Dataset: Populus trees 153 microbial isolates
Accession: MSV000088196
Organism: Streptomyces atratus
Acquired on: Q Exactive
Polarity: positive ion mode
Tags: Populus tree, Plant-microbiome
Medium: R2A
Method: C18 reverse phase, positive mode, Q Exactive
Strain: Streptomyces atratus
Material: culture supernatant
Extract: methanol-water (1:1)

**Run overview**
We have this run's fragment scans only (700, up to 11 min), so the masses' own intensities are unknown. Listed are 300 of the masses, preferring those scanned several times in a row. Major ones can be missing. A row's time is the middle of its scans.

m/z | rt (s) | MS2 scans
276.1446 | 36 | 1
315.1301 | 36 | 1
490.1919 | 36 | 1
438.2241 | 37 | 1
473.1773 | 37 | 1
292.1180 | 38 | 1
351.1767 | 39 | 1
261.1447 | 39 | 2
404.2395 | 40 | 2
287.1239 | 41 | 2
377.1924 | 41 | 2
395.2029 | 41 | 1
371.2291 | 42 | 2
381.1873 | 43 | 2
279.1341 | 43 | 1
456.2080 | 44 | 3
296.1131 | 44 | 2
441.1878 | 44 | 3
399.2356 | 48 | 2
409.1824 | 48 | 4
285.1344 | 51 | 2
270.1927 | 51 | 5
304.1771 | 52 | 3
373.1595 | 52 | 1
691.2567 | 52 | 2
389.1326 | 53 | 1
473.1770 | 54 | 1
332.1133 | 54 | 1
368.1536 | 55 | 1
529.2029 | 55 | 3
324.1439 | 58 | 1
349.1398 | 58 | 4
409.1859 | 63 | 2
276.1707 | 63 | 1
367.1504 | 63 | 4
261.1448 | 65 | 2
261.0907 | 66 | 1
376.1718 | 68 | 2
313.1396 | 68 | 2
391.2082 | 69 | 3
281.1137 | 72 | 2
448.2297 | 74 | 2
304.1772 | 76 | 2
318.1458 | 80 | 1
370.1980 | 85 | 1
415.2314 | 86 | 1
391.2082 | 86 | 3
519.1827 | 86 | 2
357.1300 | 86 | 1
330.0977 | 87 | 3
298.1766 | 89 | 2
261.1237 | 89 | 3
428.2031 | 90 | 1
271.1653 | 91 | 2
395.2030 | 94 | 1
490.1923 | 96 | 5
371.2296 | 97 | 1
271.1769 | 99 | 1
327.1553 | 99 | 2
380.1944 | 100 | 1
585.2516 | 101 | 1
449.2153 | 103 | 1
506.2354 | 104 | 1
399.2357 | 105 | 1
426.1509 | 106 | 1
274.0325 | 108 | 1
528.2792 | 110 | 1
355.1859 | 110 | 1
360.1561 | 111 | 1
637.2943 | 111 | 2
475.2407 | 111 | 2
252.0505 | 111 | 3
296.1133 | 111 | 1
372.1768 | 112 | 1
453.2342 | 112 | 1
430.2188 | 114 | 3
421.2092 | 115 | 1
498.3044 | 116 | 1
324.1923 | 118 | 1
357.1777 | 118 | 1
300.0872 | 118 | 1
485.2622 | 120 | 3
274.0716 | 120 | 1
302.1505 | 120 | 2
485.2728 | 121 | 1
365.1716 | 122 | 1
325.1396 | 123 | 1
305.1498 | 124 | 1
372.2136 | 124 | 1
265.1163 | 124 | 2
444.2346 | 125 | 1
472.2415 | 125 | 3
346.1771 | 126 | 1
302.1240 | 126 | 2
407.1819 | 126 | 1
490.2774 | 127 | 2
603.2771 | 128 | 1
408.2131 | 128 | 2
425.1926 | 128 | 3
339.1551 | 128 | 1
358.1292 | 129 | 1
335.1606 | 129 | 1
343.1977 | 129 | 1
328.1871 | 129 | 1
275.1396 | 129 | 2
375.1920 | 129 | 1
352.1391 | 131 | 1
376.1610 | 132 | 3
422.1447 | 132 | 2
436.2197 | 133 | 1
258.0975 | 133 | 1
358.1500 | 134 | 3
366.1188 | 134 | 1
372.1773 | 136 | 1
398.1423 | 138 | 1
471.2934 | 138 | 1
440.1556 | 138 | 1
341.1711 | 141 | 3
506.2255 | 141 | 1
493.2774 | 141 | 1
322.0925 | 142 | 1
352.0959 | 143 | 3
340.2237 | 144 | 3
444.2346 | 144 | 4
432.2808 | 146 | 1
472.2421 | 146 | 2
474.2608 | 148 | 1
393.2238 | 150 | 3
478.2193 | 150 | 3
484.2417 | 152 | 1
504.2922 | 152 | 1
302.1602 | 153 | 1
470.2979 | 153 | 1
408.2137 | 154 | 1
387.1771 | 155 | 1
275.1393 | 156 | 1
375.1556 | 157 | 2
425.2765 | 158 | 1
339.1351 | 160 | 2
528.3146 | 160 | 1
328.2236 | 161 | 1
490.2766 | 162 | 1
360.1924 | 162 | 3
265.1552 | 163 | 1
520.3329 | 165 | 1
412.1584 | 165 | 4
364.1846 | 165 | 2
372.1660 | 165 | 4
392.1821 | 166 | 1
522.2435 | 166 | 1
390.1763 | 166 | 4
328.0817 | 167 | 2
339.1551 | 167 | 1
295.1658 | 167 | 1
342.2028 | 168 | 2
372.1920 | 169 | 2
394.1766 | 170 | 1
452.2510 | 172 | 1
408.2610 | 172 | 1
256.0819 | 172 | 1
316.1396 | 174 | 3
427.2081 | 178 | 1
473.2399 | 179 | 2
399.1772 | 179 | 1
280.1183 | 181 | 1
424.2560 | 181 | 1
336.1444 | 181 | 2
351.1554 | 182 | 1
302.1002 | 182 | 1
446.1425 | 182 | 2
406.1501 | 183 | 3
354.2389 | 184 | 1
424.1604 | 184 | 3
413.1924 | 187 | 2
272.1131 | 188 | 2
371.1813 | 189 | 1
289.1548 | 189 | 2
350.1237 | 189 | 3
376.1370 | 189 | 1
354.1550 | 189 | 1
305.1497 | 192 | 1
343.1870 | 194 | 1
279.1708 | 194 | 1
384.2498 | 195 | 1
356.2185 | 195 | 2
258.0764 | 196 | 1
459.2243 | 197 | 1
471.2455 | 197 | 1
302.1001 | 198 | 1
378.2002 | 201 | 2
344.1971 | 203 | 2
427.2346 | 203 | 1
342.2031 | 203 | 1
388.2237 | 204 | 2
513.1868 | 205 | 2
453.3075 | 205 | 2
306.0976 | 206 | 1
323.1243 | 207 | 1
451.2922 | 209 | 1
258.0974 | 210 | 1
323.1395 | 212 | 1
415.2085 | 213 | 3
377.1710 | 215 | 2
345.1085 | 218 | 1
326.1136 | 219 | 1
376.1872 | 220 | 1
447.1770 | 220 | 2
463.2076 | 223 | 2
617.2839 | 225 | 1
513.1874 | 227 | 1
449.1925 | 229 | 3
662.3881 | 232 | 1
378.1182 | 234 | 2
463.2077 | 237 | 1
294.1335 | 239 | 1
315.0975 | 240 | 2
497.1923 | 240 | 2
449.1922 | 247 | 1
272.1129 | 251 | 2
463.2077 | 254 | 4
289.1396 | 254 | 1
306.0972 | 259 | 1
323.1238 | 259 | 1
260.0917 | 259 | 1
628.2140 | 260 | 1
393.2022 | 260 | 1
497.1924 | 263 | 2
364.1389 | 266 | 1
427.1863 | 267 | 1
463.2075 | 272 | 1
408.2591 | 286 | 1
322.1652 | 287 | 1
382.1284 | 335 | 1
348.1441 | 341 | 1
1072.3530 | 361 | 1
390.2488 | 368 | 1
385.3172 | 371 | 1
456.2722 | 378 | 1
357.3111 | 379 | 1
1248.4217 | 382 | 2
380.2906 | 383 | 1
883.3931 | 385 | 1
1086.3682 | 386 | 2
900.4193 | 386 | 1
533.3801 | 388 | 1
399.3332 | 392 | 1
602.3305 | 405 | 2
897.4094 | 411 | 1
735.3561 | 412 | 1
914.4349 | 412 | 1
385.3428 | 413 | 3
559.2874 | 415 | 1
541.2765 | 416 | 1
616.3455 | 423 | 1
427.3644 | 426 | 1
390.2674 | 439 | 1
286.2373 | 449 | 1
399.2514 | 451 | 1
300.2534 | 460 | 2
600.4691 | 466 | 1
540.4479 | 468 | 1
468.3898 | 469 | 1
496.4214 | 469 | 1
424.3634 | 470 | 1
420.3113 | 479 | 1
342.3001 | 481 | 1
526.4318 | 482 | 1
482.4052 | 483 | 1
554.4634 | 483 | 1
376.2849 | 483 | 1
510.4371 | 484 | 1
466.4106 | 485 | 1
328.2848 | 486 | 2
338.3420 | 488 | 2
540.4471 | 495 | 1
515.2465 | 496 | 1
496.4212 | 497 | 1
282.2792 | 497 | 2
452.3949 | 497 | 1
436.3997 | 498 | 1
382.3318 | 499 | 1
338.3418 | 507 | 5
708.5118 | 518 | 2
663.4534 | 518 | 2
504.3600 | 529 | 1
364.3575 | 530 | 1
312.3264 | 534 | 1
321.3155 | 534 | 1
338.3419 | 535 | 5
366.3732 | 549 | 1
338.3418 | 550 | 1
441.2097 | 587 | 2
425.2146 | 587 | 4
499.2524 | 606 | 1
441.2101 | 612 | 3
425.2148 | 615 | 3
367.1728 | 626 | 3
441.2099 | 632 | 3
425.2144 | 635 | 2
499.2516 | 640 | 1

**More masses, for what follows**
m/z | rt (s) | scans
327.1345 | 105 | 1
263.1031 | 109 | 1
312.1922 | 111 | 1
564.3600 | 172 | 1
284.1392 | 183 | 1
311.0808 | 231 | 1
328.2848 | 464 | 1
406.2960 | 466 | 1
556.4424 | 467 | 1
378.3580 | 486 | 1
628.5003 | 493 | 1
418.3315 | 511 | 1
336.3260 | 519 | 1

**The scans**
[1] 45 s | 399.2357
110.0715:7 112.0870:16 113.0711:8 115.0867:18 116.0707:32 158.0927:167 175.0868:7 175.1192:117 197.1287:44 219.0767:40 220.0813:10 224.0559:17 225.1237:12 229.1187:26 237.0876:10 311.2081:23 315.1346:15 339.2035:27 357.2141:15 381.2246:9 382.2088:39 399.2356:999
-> [M+H]+ of C17H30N6O5; a weak lead is CC(C)CC(NC(=O)C1CCC(=O)N1)C(=O)NC(CCCN=C(N)N)C(=O)O or something close to it. (p = 0.51).
Possible structures for C17H30N6O5 [M+H]+ (probability):
  CC(C)CC(NC(=O)C1CCC(=O)N1)C(=O)NC(CCCN=C(N)N)C(=O)O: 0.14
  something else: 0.86
Annotated peaks:
  110.0715 = C5H8N3+
  112.0870 = C5H10N3+
  113.0711 = C5H9N2O+
  115.0867 = C5H11N2O+
  116.0707 = C5H10NO2+
  158.0927 = C6H12N3O2+
  175.1192 = C6H15N4O2+
  197.1287 = C10H17N2O2+
  219.0767 = C11H11N2O3+
  224.0559 = C10H10NO5+
  225.1237 = C11H17N2O3+
  229.1187 = C10H17N2O4+
  237.0876 = C11H13N2O4+
  311.2081 = C15H27N4O3+ loss of C2H4N2O2
  339.2035 = C16H27N4O4+ loss of CH4N2O
  357.2141 = C16H29N4O5+ loss of CH2N2
  381.2246 = C17H29N6O4+ loss of H2O
  382.2088 = C17H28N5O5+ loss of NH3
  399.2356 = C17H31N6O5+ precursor

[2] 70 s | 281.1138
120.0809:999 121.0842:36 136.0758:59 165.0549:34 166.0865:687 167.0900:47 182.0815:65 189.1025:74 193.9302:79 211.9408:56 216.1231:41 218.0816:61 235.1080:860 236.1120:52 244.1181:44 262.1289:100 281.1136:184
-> Likely Asp-Phe, NC(CC(=O)O)C(=O)NC(Cc1ccccc1)C(=O)O or a close isomer (C13H16N2O5, [M+H]+). (p = 0.85).
Annotated peaks:
  136.0758 = C8H10NO+
  166.0865 = C9H12NO2+
  182.0815 = C9H12NO3+ loss of C4H5NO2
  189.1025 = C11H13N2O+ loss of C2H4O4
  218.0816 = C12H12NO3+ loss of CH5NO2
  235.1080 = C12H15N2O3+ loss of CH2O2
  281.1136 = C13H17N2O5+ precursor

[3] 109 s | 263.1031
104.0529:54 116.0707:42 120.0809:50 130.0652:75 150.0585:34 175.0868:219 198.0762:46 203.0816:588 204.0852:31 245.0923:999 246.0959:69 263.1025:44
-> [M+H]+ of C13H14N2O4; a weak lead is O=C(O)CC1NC(=O)C(Cc2ccccc2)NC1=O or something close to it. (p = 0.65). Likely class: Carboxylic acids and derivatives.
Annotated peaks:
  116.0707 = C5H10NO2+
  130.0652 = C9H8N+
  175.0868 = C10H11N2O+ loss of C3H4O3
  198.0762 = C9H12NO4+ loss of C4H3N
  203.0816 = C11H11N2O2+ loss of C2H4O2
  245.0923 = C13H13N2O3+ loss of H2O
  263.1025 = C13H15N2O4+ precursor

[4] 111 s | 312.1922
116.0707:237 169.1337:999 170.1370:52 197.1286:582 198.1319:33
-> [M+H]+ of C15H25N3O4; a weak lead is Pro-Val-Pro, CC(C)C(NC(=O)C1CCCN1)C(=O)N1CCCC1C(=O)O or something close to it. (p = 0.52). Likely class: Carboxylic acids and derivatives.
Possible structures for C15H25N3O4 [M+H]+ (probability):
  Pro-Val-Pro, CC(C)C(NC(=O)C1CCCN1)C(=O)N1CCCC1C(=O)O: 0.30
  Val-pro-pro, CC(C)C(N)C(=O)N1CCCC1C(=O)N1CCCC1C(=O)O: 0.11
  something else: 0.59
Annotated peaks:
  116.0707 = C5H10NO2+
  169.1337 = C9H17N2O+
  197.1286 = C10H17N2O2+

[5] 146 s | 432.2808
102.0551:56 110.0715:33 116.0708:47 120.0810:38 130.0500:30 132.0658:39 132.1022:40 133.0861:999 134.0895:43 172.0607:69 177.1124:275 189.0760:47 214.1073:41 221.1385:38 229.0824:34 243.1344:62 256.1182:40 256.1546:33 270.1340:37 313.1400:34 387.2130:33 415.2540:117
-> Likely Nonaethylene glycol, OCCOCCOCCOCCOCCOCCOCCOCCOCCO or a close isomer (C18H38O10, [M+NH4]+). (p = 0.80). Likely class: Organooxygen compounds.
Possible structures for C18H38O10 [M+NH4]+ (probability):
  Nonaethylene glycol, OCCOCCOCCOCCOCCOCCOCCOCCOCCO: 0.36
  something else: 0.64
Annotated peaks:
  133.0861 = C6H13O3+
  172.0607 = C7H10NO4+
  177.1124 = C8H17O4+
  189.0760 = C8H13O5+
  214.1073 = C10H16NO4+
  415.2540 = C18H39O10+ loss of NH3

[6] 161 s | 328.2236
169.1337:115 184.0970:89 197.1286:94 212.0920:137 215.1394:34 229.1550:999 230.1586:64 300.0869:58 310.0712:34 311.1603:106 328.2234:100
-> [M+H]+ of C16H29N3O4; a weak lead is CCC(C)C(NC(=O)C1CCCN1C(=O)C(N)C(C)C)C(=O)O or something close to it. (p = 0.51).
Annotated peaks:
  169.1337 = C9H17N2O+
  184.0970 = C9H14NO3+
  197.1286 = C10H17N2O2+
  212.0920 = C10H14NO4+
  229.1550 = C11H21N2O3+ loss of C5H9NO
  328.2234 = C16H30N3O4+ precursor

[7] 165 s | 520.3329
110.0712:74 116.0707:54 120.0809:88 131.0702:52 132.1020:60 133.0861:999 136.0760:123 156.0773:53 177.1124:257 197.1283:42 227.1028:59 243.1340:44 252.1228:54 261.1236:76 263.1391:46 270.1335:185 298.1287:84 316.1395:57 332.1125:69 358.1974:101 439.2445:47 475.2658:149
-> Likely undecaethylene glycol, OCCOCCOCCOCCOCCOCCOCCOCCOCCOCCOCCO (C22H46O12, [M+NH4]+). (p = 0.83). Likely class: Organooxygen compounds.
Possible structures for C22H46O12 [M+NH4]+ (probability):
  undecaethylene glycol, OCCOCCOCCOCCOCCOCCOCCOCCOCCOCCOCCO: 0.83
  something else: 0.17
Annotated peaks:
  131.0702 = C6H11O3+
  133.0861 = C6H13O3+
  177.1124 = C8H17O4+
  252.1228 = C13H18NO4+
  270.1335 = C13H20NO5+

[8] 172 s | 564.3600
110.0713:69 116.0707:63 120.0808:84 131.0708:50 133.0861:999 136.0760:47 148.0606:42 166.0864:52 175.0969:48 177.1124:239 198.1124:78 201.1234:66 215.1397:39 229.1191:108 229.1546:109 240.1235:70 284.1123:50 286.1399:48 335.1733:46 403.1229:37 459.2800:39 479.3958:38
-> Likely dodecaethylene glycol, OCCOCCOCCOCCOCCOCCOCCOCCOCCOCCOCCOCCO (C24H50O13, [M+NH4]+). (p = 0.75). Likely class: Organooxygen compounds.
Possible structures for C24H50O13 [M+NH4]+ (probability):
  dodecaethylene glycol, OCCOCCOCCOCCOCCOCCOCCOCCOCCOCCOCCOCCO: 0.75
  something else: 0.25
Annotated peaks:
  131.0708 = C6H11O3+
  133.0861 = C6H13O3+
  166.0864 = C9H12NO2+
  175.0969 = C8H15O4+
  177.1124 = C8H17O4+
  198.1124 = C10H16NO3+
  240.1235 = C12H18NO4+
  284.1123 = C13H18NO6+

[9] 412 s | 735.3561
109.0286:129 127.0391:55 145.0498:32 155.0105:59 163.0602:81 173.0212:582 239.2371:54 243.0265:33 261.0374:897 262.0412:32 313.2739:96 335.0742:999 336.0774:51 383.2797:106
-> [M+H]+ of C31H59O17P; a weak lead is LPIM1(16:0/0:0), CCCCCCCCCCCCCCCC(=O)OCC(O)COP(=O)(O)OC1C(O)C(O)C(O)C(O)C1OC1OC(CO)C(O)C(O)C1O or something close to it. (p = 0.52).
Annotated peaks:
  109.0286 = C6H5O2+
  127.0391 = C6H7O3+
  155.0105 = C3H8O5P+
  163.0602 = C6H11O5+
  173.0212 = C3H10O6P+
  239.2371 = C16H31O+
  261.0374 = C6H14O9P+
  313.2739 = C19H37O3+
  335.0742 = C9H20O11P+
  383.2797 = C22H39O5+

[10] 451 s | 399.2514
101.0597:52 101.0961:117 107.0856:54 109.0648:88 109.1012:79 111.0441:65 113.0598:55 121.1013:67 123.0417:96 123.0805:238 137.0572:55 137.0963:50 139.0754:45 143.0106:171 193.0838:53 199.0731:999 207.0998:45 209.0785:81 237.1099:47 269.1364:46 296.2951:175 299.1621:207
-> Likely Tri(butoxyethyl)phosphate, CCCCOCCOP(=O)(OCCOCCCC)OCCOCCCC (C18H39O7P, [M+H]+). (p = 0.89). Likely class: Organic phosphoric acids and derivatives.
Possible structures for C18H39O7P [M+H]+ (probability):
  Tri(butoxyethyl)phosphate, CCCCOCCOP(=O)(OCCOCCCC)OCCOCCCC: 0.89
  something else: 0.11
Annotated peaks:
  101.0597 = C5H9O2+
  101.0961 = C6H13O+
  107.0856 = C8H11+
  109.0648 = C7H9O+
  109.1012 = C8H13+
  111.0441 = C6H7O2+
  113.0598 = C6H9O2+
  121.1013 = C9H13+
  123.0805 = C8H11O+
  137.0963 = C9H13O+
  139.0754 = C8H11O2+
  143.0106 = C2H8O5P+
  199.0731 = C6H16O5P+
  299.1621 = C12H28O6P+

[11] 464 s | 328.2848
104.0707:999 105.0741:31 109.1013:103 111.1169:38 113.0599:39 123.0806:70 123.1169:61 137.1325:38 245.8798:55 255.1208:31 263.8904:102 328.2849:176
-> [M+H]+ of C19H37NO3; a weak lead is Ala-C16:0, CCCCCCCCCCCCCCCC(=O)NC(C)C(=O)O or something close to it. (p = 0.58). Likely class: Carboxylic acids and derivatives.
Annotated peaks:
  104.0707 = C4H10NO2+
  109.1013 = C8H13+
  123.0806 = C8H11O+
  123.1169 = C9H15+
  328.2849 = C19H38NO3+ precursor

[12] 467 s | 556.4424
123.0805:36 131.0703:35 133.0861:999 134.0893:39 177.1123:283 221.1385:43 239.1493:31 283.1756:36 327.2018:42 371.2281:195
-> [M+NH4]+ of C28H58O9; a weak lead is Octaethylene glycol monododecyl ether, CCCCCCCCCCCCOCCOCCOCCOCCOCCOCCOCCOCCO or something close to it. (p = 0.68). Likely class: Organooxygen compounds.
Annotated peaks:
  133.0861 = C6H13O3+
  177.1123 = C8H17O4+
  221.1385 = C10H21O5+
  327.2018 = C14H31O8+
  371.2281 = C16H35O9+

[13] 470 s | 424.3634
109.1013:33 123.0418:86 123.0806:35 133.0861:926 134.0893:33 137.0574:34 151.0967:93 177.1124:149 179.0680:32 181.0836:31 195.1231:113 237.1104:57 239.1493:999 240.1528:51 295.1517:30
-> Likely Laureth-5, CCCCCCCCCCCCOCCOCCOCCOCCOCCO or a close isomer (C22H46O6, [M+NH4]+). (p = 0.79). Likely class: Organooxygen compounds.
Possible structures for C22H46O6 [M+NH4]+ (probability):
  Laureth-5, CCCCCCCCCCCCOCCOCCOCCOCCOCCO: 0.44
  CCCCCCCCCCC(C)OCCOCCOCCOCCOCCO: 0.17
  CCCCCCCCCC(CC)OCCOCCOCCOCCOCCO: 0.04
  CCCCCCCC(CCCC)OCCOCCOCCOCCOCCO: 0.03
  something else: 0.32
Annotated peaks:
  151.0967 = C6H15O4+
  195.1231 = C8H19O5+
  239.1493 = C10H23O6+

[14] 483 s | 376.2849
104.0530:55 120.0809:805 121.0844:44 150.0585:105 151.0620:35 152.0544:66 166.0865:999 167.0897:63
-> Tentative: N-Tetradecanoylphenylalanine (C23H37NO3, [M+H]+), CCCCCCCCCCCCCC(=O)NC(Cc1ccccc1)C(=O)O, or a close isomer. Chain, branch and double-bond positions are not determined.
Annotated peaks:
  166.0865 = C9H12NO2+

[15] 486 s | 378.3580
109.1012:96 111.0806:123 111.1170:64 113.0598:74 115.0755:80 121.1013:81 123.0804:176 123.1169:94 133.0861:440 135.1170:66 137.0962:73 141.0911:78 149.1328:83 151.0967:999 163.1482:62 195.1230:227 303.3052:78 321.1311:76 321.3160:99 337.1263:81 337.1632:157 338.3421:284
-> [M+NH4]+ of C21H44O4; a weak lead is 2-[2-(2-pentadecoxyethoxy)ethoxy]ethanol, CCCCCCCCCCCCCCCOCCOCCOCCO or something close to it. (p = 0.54).
Annotated peaks:
  109.1012 = C8H13+
  111.0806 = C7H11O+
  111.1170 = C8H15+
  113.0598 = C6H9O2+
  115.0755 = C6H11O2+
  121.1013 = C9H13+
  123.0804 = C8H11O+
  123.1169 = C9H15+
  135.1170 = C10H15+
  137.0962 = C9H13O+
  141.0911 = C8H13O2+
  149.1328 = C11H17+
  151.0967 = C6H15O4+
  163.1482 = C12H19+

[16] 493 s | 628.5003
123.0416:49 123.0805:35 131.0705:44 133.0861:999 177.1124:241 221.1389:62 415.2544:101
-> [M+NH4]+ of C32H66O10; a weak lead is CCCCCCCCCCCCCCOCCOCCOCCOCCOCCOCCOCCOCCOCCO or something close to it. (p = 0.51). Likely class: Organooxygen compounds.
Annotated peaks:
  131.0705 = C6H11O3+
  133.0861 = C6H13O3+
  177.1124 = C8H17O4+
  221.1389 = C10H21O5+
  415.2544 = C18H39O10+

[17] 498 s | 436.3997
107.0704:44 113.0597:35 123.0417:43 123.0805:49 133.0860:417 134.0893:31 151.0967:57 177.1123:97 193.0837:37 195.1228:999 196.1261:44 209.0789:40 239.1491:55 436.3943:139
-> [M+NH4]+ of C24H50O5; a weak lead is 2-[2-[2-(2-hexadecoxyethoxy)ethoxy]ethoxy]ethanol, CCCCCCCCCCCCCCCCOCCOCCOCCOCCO or something close to it. (p = 0.68). Likely class: Organooxygen compounds.
Annotated peaks:
  107.0704 = C4H11O3+
  123.0805 = C8H11O+
  151.0967 = C6H15O4+
  195.1228 = C8H19O5+

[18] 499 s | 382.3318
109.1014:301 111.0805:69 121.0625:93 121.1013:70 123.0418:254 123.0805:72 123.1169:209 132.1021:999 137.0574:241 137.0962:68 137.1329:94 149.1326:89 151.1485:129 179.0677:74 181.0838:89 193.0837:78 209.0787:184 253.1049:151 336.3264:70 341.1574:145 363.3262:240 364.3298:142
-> Tentatively the lipid FA 17:1 amide of leucine (C23H43NO3, [M+H]+). (p = 0.50).
Annotated peaks:
  109.1014 = C8H13+
  111.0805 = C7H11O+
  121.1013 = C9H13+
  123.0805 = C8H11O+
  123.1169 = C9H15+
  132.1021 = C6H14NO2+
  137.0962 = C9H13O+
  137.1329 = C10H17+
  149.1326 = C11H17+
  151.1485 = C11H19+
  336.3264 = C22H42NO+ loss of CH2O2

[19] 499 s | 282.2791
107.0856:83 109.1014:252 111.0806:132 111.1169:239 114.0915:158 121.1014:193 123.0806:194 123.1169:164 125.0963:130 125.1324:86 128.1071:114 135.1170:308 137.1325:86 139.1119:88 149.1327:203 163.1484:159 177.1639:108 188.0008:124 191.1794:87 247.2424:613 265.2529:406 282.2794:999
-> Tentative: FA 18:1 amide (C18H35NO, [M+H]+). Belongs to fatty acid amide.
Annotated peaks:
  107.0856 = C8H11+
  109.1014 = C8H13+
  111.0806 = C7H11O+
  111.1169 = C8H15+
  114.0915 = C6H12NO+
  121.1014 = C9H13+
  123.1169 = C9H15+
  125.0963 = C8H13O+
  125.1324 = C9H17+
  128.1071 = C7H14NO+
  135.1170 = C10H15+
  137.1325 = C10H17+
  139.1119 = C9H15O+
  149.1327 = C11H17+
  247.2424 = C18H31+ loss of H2O + NH3
  265.2529 = C18H33O+ loss of NH3
  282.2794 = C18H36NO+ precursor

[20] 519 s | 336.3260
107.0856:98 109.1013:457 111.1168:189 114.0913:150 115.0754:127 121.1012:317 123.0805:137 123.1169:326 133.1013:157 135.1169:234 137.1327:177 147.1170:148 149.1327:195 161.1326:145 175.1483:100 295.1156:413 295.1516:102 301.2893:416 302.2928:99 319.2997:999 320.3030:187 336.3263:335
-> Tentatively the lipid FA 22:2 amide (C22H41NO, [M+H]+). (p = 0.74).
Annotated peaks:
  107.0856 = C8H11+
  109.1013 = C8H13+
  111.1168 = C8H15+
  114.0913 = C6H12NO+
  121.1012 = C9H13+
  123.0805 = C8H11O+
  123.1169 = C9H15+
  133.1013 = C10H13+
  135.1169 = C10H15+
  137.1327 = C10H17+
  147.1170 = C11H15+
  149.1327 = C11H17+
  161.1326 = C12H17+
  175.1483 = C13H19+
  301.2893 = C22H37+ loss of H2O + NH3
  319.2997 = C22H39O+ loss of NH3
  336.3263 = C22H42NO+ precursor

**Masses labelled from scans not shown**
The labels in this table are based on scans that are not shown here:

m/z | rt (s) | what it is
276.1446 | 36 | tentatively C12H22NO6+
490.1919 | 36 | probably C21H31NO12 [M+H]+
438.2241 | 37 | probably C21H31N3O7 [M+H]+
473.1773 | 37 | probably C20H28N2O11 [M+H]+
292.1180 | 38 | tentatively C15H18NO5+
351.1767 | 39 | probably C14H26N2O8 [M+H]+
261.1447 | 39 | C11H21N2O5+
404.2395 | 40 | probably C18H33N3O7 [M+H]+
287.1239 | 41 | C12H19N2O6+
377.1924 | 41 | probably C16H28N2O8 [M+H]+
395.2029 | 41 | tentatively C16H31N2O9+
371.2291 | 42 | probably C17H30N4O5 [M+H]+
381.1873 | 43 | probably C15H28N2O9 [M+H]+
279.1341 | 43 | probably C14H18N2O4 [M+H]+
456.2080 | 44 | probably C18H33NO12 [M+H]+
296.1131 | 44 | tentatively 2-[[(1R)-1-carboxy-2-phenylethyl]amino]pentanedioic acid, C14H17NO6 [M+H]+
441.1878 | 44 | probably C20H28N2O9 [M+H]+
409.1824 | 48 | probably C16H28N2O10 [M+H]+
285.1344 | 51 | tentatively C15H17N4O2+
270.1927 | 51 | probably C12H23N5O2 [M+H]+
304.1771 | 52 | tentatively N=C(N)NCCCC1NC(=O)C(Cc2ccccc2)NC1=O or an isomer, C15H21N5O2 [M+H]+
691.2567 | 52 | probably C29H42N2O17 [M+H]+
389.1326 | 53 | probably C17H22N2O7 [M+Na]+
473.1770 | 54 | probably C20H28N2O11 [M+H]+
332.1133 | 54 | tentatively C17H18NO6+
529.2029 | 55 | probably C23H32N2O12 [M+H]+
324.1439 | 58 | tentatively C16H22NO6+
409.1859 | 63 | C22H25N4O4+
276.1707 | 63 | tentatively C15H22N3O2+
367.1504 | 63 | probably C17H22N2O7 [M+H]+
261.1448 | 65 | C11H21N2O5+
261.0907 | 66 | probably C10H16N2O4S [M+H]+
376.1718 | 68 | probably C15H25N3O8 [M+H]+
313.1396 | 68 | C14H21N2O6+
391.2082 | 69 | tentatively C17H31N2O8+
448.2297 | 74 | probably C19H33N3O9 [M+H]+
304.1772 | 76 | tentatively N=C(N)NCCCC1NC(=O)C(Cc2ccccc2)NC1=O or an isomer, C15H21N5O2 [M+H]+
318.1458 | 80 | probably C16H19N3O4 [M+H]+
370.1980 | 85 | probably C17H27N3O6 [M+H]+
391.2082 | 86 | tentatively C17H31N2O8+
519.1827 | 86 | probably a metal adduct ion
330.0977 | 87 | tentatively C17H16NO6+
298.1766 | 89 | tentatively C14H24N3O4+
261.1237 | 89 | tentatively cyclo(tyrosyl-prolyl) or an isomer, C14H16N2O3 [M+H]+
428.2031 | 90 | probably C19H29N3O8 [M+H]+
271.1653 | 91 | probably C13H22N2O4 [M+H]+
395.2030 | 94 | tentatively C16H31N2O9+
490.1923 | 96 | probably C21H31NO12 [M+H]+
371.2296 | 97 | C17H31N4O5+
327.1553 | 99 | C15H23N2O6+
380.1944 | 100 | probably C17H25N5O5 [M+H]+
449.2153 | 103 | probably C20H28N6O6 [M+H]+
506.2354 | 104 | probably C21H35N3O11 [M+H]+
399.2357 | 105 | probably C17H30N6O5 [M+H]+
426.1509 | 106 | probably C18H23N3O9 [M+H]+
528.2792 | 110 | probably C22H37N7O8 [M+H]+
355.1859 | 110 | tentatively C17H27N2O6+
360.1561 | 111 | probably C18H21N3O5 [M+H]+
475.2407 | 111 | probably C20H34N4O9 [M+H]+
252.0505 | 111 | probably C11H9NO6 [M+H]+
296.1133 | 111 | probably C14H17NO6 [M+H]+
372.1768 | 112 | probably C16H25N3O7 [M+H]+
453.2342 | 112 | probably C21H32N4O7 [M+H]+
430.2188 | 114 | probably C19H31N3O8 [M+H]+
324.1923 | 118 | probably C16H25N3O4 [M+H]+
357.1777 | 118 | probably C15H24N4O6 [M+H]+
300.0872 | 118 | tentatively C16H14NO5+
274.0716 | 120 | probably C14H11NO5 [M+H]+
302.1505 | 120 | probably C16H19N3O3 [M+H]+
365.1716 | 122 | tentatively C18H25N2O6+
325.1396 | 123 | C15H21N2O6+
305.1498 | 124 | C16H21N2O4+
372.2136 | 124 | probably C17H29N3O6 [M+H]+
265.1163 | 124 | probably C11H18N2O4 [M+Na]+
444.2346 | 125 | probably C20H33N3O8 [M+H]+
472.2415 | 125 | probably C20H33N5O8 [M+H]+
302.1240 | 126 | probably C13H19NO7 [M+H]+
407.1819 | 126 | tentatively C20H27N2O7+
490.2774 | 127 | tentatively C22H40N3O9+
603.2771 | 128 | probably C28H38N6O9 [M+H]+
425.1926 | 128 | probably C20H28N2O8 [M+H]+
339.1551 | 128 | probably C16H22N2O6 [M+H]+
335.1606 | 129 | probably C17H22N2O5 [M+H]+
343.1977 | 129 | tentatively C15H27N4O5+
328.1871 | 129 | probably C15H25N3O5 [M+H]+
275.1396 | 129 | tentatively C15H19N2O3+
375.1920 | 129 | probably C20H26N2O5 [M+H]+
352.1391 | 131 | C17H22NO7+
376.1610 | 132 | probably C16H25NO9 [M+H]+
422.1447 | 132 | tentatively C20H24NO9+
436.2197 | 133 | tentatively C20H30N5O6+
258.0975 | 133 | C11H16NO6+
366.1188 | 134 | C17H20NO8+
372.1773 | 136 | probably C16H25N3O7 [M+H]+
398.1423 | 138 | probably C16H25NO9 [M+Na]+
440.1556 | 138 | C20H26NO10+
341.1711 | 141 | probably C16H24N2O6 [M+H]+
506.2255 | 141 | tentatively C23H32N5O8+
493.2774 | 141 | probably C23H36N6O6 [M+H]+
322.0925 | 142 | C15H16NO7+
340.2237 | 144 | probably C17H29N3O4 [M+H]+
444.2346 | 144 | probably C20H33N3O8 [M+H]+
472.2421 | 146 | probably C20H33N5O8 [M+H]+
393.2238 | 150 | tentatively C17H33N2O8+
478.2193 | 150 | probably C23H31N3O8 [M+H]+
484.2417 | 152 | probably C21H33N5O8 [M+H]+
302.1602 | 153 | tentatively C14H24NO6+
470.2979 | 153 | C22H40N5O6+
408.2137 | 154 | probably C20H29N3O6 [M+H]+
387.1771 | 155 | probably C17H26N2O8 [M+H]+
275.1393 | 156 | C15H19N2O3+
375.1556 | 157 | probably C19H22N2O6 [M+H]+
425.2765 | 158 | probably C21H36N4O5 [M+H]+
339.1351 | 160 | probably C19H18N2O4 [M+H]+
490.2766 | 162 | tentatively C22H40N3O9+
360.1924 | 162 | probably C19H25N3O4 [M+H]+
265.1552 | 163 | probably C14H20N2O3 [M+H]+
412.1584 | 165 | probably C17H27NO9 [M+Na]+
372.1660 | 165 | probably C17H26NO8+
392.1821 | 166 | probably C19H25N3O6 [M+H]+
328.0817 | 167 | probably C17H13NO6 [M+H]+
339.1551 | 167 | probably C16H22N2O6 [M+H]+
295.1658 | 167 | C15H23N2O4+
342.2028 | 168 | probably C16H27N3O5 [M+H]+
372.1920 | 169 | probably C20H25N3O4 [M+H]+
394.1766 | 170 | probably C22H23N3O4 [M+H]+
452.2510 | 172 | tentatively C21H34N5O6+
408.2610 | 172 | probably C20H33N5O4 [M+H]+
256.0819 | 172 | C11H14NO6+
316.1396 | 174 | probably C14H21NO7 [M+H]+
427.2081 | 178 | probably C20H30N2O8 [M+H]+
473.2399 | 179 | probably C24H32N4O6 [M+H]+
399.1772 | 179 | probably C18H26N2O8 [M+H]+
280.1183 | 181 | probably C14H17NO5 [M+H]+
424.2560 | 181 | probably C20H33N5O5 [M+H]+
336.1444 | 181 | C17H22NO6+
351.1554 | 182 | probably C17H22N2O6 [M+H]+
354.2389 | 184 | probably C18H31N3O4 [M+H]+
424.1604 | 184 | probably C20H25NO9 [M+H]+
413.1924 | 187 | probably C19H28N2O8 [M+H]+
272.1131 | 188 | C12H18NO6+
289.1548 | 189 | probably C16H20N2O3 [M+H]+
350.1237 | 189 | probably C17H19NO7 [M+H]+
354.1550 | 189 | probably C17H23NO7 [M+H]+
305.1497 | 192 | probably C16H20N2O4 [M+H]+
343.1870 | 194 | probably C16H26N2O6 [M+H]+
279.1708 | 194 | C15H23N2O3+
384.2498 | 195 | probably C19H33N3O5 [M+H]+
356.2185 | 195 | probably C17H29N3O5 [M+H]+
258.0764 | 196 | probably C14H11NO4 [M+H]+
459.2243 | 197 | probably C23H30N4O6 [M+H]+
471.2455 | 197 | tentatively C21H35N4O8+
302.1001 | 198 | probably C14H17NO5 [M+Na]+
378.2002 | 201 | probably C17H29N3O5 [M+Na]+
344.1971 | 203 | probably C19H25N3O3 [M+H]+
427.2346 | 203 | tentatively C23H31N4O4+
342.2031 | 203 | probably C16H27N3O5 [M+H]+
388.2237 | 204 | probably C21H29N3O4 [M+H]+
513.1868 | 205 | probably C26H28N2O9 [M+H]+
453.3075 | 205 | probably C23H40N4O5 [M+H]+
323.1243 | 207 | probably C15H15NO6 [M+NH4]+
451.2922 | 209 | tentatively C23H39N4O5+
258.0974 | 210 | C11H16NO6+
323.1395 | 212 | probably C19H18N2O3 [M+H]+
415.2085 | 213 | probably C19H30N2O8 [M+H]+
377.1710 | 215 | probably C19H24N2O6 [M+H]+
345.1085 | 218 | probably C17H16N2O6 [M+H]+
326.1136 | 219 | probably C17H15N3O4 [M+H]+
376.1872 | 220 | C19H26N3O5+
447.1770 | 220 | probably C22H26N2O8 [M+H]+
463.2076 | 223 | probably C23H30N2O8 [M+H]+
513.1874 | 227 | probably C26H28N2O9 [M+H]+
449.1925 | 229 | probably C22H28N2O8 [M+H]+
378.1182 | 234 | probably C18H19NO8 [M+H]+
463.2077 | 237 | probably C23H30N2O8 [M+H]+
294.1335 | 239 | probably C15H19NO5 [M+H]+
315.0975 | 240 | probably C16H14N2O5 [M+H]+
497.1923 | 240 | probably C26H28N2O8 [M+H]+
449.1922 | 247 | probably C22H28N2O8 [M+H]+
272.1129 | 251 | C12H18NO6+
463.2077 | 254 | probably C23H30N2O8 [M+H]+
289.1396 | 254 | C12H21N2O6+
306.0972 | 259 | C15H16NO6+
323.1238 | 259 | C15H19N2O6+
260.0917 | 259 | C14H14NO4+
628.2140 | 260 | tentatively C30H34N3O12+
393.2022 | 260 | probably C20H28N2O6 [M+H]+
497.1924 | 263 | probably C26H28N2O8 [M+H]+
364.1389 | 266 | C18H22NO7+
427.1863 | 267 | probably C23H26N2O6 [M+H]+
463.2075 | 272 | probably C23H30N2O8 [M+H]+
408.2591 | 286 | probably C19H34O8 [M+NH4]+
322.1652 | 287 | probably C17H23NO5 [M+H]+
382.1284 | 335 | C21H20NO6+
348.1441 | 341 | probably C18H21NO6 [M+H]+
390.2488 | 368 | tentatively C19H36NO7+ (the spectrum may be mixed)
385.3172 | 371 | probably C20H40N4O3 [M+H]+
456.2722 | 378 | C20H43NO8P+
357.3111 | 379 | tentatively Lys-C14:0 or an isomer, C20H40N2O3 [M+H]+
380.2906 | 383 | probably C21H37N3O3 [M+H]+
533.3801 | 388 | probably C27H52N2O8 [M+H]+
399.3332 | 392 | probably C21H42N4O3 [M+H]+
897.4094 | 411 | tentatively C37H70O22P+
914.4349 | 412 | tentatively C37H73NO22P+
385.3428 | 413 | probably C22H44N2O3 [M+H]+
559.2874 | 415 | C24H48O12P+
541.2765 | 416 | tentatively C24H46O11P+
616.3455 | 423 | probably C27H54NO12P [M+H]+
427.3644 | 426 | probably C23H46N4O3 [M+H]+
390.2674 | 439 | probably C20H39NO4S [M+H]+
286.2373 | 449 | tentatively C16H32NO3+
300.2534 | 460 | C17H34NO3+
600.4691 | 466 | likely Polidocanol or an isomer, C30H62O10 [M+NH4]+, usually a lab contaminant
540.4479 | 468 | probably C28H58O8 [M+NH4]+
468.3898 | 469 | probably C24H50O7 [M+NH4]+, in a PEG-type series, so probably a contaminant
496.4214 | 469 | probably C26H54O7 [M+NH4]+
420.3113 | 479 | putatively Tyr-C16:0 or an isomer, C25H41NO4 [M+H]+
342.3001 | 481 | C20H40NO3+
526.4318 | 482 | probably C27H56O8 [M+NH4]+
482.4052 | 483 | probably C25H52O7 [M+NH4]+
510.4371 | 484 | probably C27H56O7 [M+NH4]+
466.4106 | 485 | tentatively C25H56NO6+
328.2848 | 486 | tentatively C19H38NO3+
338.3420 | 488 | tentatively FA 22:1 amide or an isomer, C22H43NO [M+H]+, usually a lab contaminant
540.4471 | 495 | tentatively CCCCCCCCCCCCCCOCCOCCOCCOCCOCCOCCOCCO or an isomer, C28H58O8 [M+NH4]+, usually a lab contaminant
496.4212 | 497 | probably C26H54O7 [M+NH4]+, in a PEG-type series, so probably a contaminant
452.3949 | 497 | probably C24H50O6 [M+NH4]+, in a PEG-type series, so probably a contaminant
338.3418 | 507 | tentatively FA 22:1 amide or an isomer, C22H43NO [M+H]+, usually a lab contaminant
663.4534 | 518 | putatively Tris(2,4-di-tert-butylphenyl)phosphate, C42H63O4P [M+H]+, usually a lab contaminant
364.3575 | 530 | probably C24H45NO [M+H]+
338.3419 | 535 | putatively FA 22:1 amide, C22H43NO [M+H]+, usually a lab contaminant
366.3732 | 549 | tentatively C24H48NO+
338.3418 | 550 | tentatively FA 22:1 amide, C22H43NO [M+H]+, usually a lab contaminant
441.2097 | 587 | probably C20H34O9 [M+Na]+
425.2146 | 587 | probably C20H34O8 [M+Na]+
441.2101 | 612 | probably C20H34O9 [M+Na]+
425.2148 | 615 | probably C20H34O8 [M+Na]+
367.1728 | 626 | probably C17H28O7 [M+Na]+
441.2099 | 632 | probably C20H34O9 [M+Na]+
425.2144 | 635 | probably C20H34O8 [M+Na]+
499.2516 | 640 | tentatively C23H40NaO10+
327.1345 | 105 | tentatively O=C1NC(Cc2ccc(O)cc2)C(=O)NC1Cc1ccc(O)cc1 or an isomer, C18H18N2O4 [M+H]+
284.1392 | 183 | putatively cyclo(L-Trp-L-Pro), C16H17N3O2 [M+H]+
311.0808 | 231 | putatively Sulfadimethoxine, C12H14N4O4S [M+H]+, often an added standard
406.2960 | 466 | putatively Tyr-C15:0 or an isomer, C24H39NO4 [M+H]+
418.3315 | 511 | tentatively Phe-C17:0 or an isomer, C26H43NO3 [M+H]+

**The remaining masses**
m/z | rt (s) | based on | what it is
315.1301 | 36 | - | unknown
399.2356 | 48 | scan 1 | tentatively CC(C)CC(NC(=O)C1CCC(=O)N1)C(=O)NC(CCCN=C(N)N)C(=O)O or an isomer, C17H30N6O5 [M+H]+
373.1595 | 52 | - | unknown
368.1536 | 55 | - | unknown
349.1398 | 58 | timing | probably [M+H-H2O]+ of the molecule that gives 367.1504 (C17H22N2O7)
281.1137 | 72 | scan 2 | likely Asp-Phe or an isomer, C13H16N2O5 [M+H]+
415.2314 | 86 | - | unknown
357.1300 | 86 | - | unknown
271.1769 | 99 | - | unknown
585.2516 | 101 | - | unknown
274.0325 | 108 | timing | probably [M+Na]+ of the molecule that gives 252.0505 (C11H9NO6)
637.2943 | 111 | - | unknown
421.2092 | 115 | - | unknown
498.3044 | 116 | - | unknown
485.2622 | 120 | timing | probably [2M+H]+ of the molecule that gives 265.1163 (C11H18N2O4)
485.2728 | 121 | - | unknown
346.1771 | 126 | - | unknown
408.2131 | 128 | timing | probably [M+H-2H2O]+ of the molecule that gives 444.2346 (C20H33N3O8)
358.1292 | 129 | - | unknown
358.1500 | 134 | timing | probably [M+H-H2O]+ of the molecule that gives 376.1610 (C16H25NO9)
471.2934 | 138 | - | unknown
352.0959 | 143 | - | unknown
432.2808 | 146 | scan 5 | likely Nonaethylene glycol or an isomer, C18H38O10 [M+NH4]+, usually a lab contaminant
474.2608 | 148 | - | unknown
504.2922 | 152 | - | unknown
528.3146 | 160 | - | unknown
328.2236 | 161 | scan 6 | tentatively CCC(C)C(NC(=O)C1CCCN1C(=O)C(N)C(C)C)C(=O)O or an isomer, C16H29N3O4 [M+H]+
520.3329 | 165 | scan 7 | likely undecaethylene glycol, C22H46O12 [M+NH4]+, usually a lab contaminant
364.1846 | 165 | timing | probably [M+Na]+ of the molecule that gives 342.2028 (C16H27N3O5)
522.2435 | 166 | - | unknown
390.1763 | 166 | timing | probably [M+H]+ of the molecule that gives 412.1584 (C17H27NO9)
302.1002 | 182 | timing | probably [M+Na]+ of the molecule that gives 280.1183 (C14H17NO5)
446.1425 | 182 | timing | probably [M+Na]+ of the molecule that gives 424.1604 (C20H25NO9)
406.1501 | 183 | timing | probably [M+H-H2O]+ of the molecule that gives 424.1604 (C20H25NO9)
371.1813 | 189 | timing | probably [M+NH4]+ of the molecule that gives 354.1550 (C17H23NO7)
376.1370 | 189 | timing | probably [M+Na]+ of the molecule that gives 354.1550 (C17H23NO7)
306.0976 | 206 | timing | probably [M+H]+ of the molecule that gives 323.1243 (C15H15NO6)
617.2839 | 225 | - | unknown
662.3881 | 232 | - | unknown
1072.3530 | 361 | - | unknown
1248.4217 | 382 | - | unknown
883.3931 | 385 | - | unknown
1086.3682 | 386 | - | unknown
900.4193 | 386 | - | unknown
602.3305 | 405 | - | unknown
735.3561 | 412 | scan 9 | tentatively LPIM1(16:0/0:0) or an isomer, C31H59O17P [M+H]+
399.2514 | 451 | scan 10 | likely Tri(butoxyethyl)phosphate, C18H39O7P [M+H]+, usually a lab contaminant
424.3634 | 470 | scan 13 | likely Laureth-5 or an isomer, C22H46O6 [M+NH4]+, usually a lab contaminant
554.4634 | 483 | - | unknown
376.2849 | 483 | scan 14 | tentatively N-Tetradecanoylphenylalanine or an isomer, C23H37NO3 [M+H]+
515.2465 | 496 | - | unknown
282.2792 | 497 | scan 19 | tentatively FA 18:1 amide or an isomer, C18H35NO [M+H]+, usually a lab contaminant
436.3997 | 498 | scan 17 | tentatively 2-[2-[2-(2-hexadecoxyethoxy)ethoxy]ethoxy]ethanol or an isomer, C24H50O5 [M+NH4]+, usually a lab contaminant
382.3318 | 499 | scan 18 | tentatively FA 17:1 amide of leucine, C23H43NO3 [M+H]+
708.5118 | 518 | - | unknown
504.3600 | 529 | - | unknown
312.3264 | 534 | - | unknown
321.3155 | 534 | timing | probably [M+H-NH3]+ of the molecule that gives 338.3419 (putatively FA 22:1 amide), usually a lab contaminant
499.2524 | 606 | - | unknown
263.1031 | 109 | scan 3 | tentatively O=C(O)CC1NC(=O)C(Cc2ccccc2)NC1=O or an isomer, C13H14N2O4 [M+H]+
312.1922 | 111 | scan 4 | tentatively Pro-Val-Pro or an isomer, C15H25N3O4 [M+H]+
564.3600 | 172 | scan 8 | likely dodecaethylene glycol, C24H50O13 [M+NH4]+, usually a lab contaminant
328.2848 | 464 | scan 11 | tentatively Ala-C16:0 or an isomer, C19H37NO3 [M+H]+
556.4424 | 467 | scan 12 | tentatively Octaethylene glycol monododecyl ether or an isomer, C28H58O9 [M+NH4]+, usually a lab contaminant
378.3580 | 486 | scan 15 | tentatively 2-[2-(2-pentadecoxyethoxy)ethoxy]ethanol or an isomer, C21H44O4 [M+NH4]+, usually a lab contaminant
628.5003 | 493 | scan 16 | tentatively CCCCCCCCCCCCCCOCCOCCOCCOCCOCCOCCOCCOCCOCCO or an isomer, C32H66O10 [M+NH4]+, usually a lab contaminant
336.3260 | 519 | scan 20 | tentatively FA 22:2 amide, C22H41NO [M+H]+, usually a lab contaminant

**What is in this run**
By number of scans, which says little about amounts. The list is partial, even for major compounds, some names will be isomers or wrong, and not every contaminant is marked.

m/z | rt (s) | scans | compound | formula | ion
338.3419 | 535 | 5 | putatively FA 22:1 amide, usually a lab contaminant | C22H43NO | [M+H]+
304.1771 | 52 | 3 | tentatively N=C(N)NCCCC1NC(=O)C(Cc2ccccc2)NC1=O or an isomer | C15H21N5O2 | [M+H]+
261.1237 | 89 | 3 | tentatively cyclo(tyrosyl-prolyl) or an isomer | C14H16N2O3 | [M+H]+
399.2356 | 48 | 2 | tentatively CC(C)CC(NC(=O)C1CCC(=O)N1)C(=O)NC(CCCN=C(N)N)C(=O)O or an isomer | C17H30N6O5 | [M+H]+
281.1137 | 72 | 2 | likely Asp-Phe or an isomer | C13H16N2O5 | [M+H]+
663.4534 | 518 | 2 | putatively Tris(2,4-di-tert-butylphenyl)phosphate, usually a lab contaminant | C42H63O4P | [M+H]+
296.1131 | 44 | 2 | tentatively 2-[[(1R)-1-carboxy-2-phenylethyl]amino]pentanedioic acid | C14H17NO6 | [M+H]+
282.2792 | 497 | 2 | tentatively FA 18:1 amide or an isomer, usually a lab contaminant | C18H35NO | [M+H]+
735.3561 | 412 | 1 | tentatively LPIM1(16:0/0:0) or an isomer | C31H59O17P | [M+H]+
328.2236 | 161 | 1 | tentatively CCC(C)C(NC(=O)C1CCCN1C(=O)C(N)C(C)C)C(=O)O or an isomer | C16H29N3O4 | [M+H]+
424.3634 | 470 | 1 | likely Laureth-5 or an isomer, usually a lab contaminant | C22H46O6 | [M+NH4]+
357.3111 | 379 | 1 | tentatively Lys-C14:0 or an isomer | C20H40N2O3 | [M+H]+
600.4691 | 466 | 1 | likely Polidocanol or an isomer, usually a lab contaminant | C30H62O10 | [M+NH4]+
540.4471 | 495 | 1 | tentatively CCCCCCCCCCCCCCOCCOCCOCCOCCOCCOCCOCCO or an isomer, usually a lab contaminant | C28H58O8 | [M+NH4]+
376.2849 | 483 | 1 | tentatively N-Tetradecanoylphenylalanine or an isomer | C23H37NO3 | [M+H]+
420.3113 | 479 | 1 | putatively Tyr-C16:0 or an isomer | C25H41NO4 | [M+H]+
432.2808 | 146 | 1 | likely Nonaethylene glycol or an isomer, usually a lab contaminant | C18H38O10 | [M+NH4]+
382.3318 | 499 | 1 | tentatively FA 17:1 amide of leucine | C23H43NO3 | [M+H]+
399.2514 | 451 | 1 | likely Tri(butoxyethyl)phosphate, usually a lab contaminant | C18H39O7P | [M+H]+
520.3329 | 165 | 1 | likely undecaethylene glycol, usually a lab contaminant | C22H46O12 | [M+NH4]+
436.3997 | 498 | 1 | tentatively 2-[2-[2-(2-hexadecoxyethoxy)ethoxy]ethoxy]ethanol or an isomer, usually a lab contaminant | C24H50O5 | [M+NH4]+
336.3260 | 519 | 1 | tentatively FA 22:2 amide, usually a lab contaminant | C22H41NO | [M+H]+
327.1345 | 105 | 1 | tentatively O=C1NC(Cc2ccc(O)cc2)C(=O)NC1Cc1ccc(O)cc1 or an isomer | C18H18N2O4 | [M+H]+
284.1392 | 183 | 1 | putatively cyclo(L-Trp-L-Pro) | C16H17N3O2 | [M+H]+
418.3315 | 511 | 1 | tentatively Phe-C17:0 or an isomer | C26H43NO3 | [M+H]+
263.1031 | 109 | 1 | tentatively O=C(O)CC1NC(=O)C(Cc2ccccc2)NC1=O or an isomer | C13H14N2O4 | [M+H]+
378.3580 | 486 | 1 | tentatively 2-[2-(2-pentadecoxyethoxy)ethoxy]ethanol or an isomer, usually a lab contaminant | C21H44O4 | [M+NH4]+
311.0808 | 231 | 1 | putatively Sulfadimethoxine, often an added standard | C12H14N4O4S | [M+H]+
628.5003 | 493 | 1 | tentatively CCCCCCCCCCCCCCOCCOCCOCCOCCOCCOCCOCCOCCOCCO or an isomer, usually a lab contaminant | C32H66O10 | [M+NH4]+
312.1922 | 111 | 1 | tentatively Pro-Val-Pro or an isomer | C15H25N3O4 | [M+H]+
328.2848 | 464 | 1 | tentatively Ala-C16:0 or an isomer | C19H37NO3 | [M+H]+
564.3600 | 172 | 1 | likely dodecaethylene glycol, usually a lab contaminant | C24H50O13 | [M+NH4]+
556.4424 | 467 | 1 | tentatively Octaethylene glycol monododecyl ether or an isomer, usually a lab contaminant | C28H58O9 | [M+NH4]+
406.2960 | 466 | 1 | putatively Tyr-C15:0 or an isomer | C24H39NO4 | [M+H]+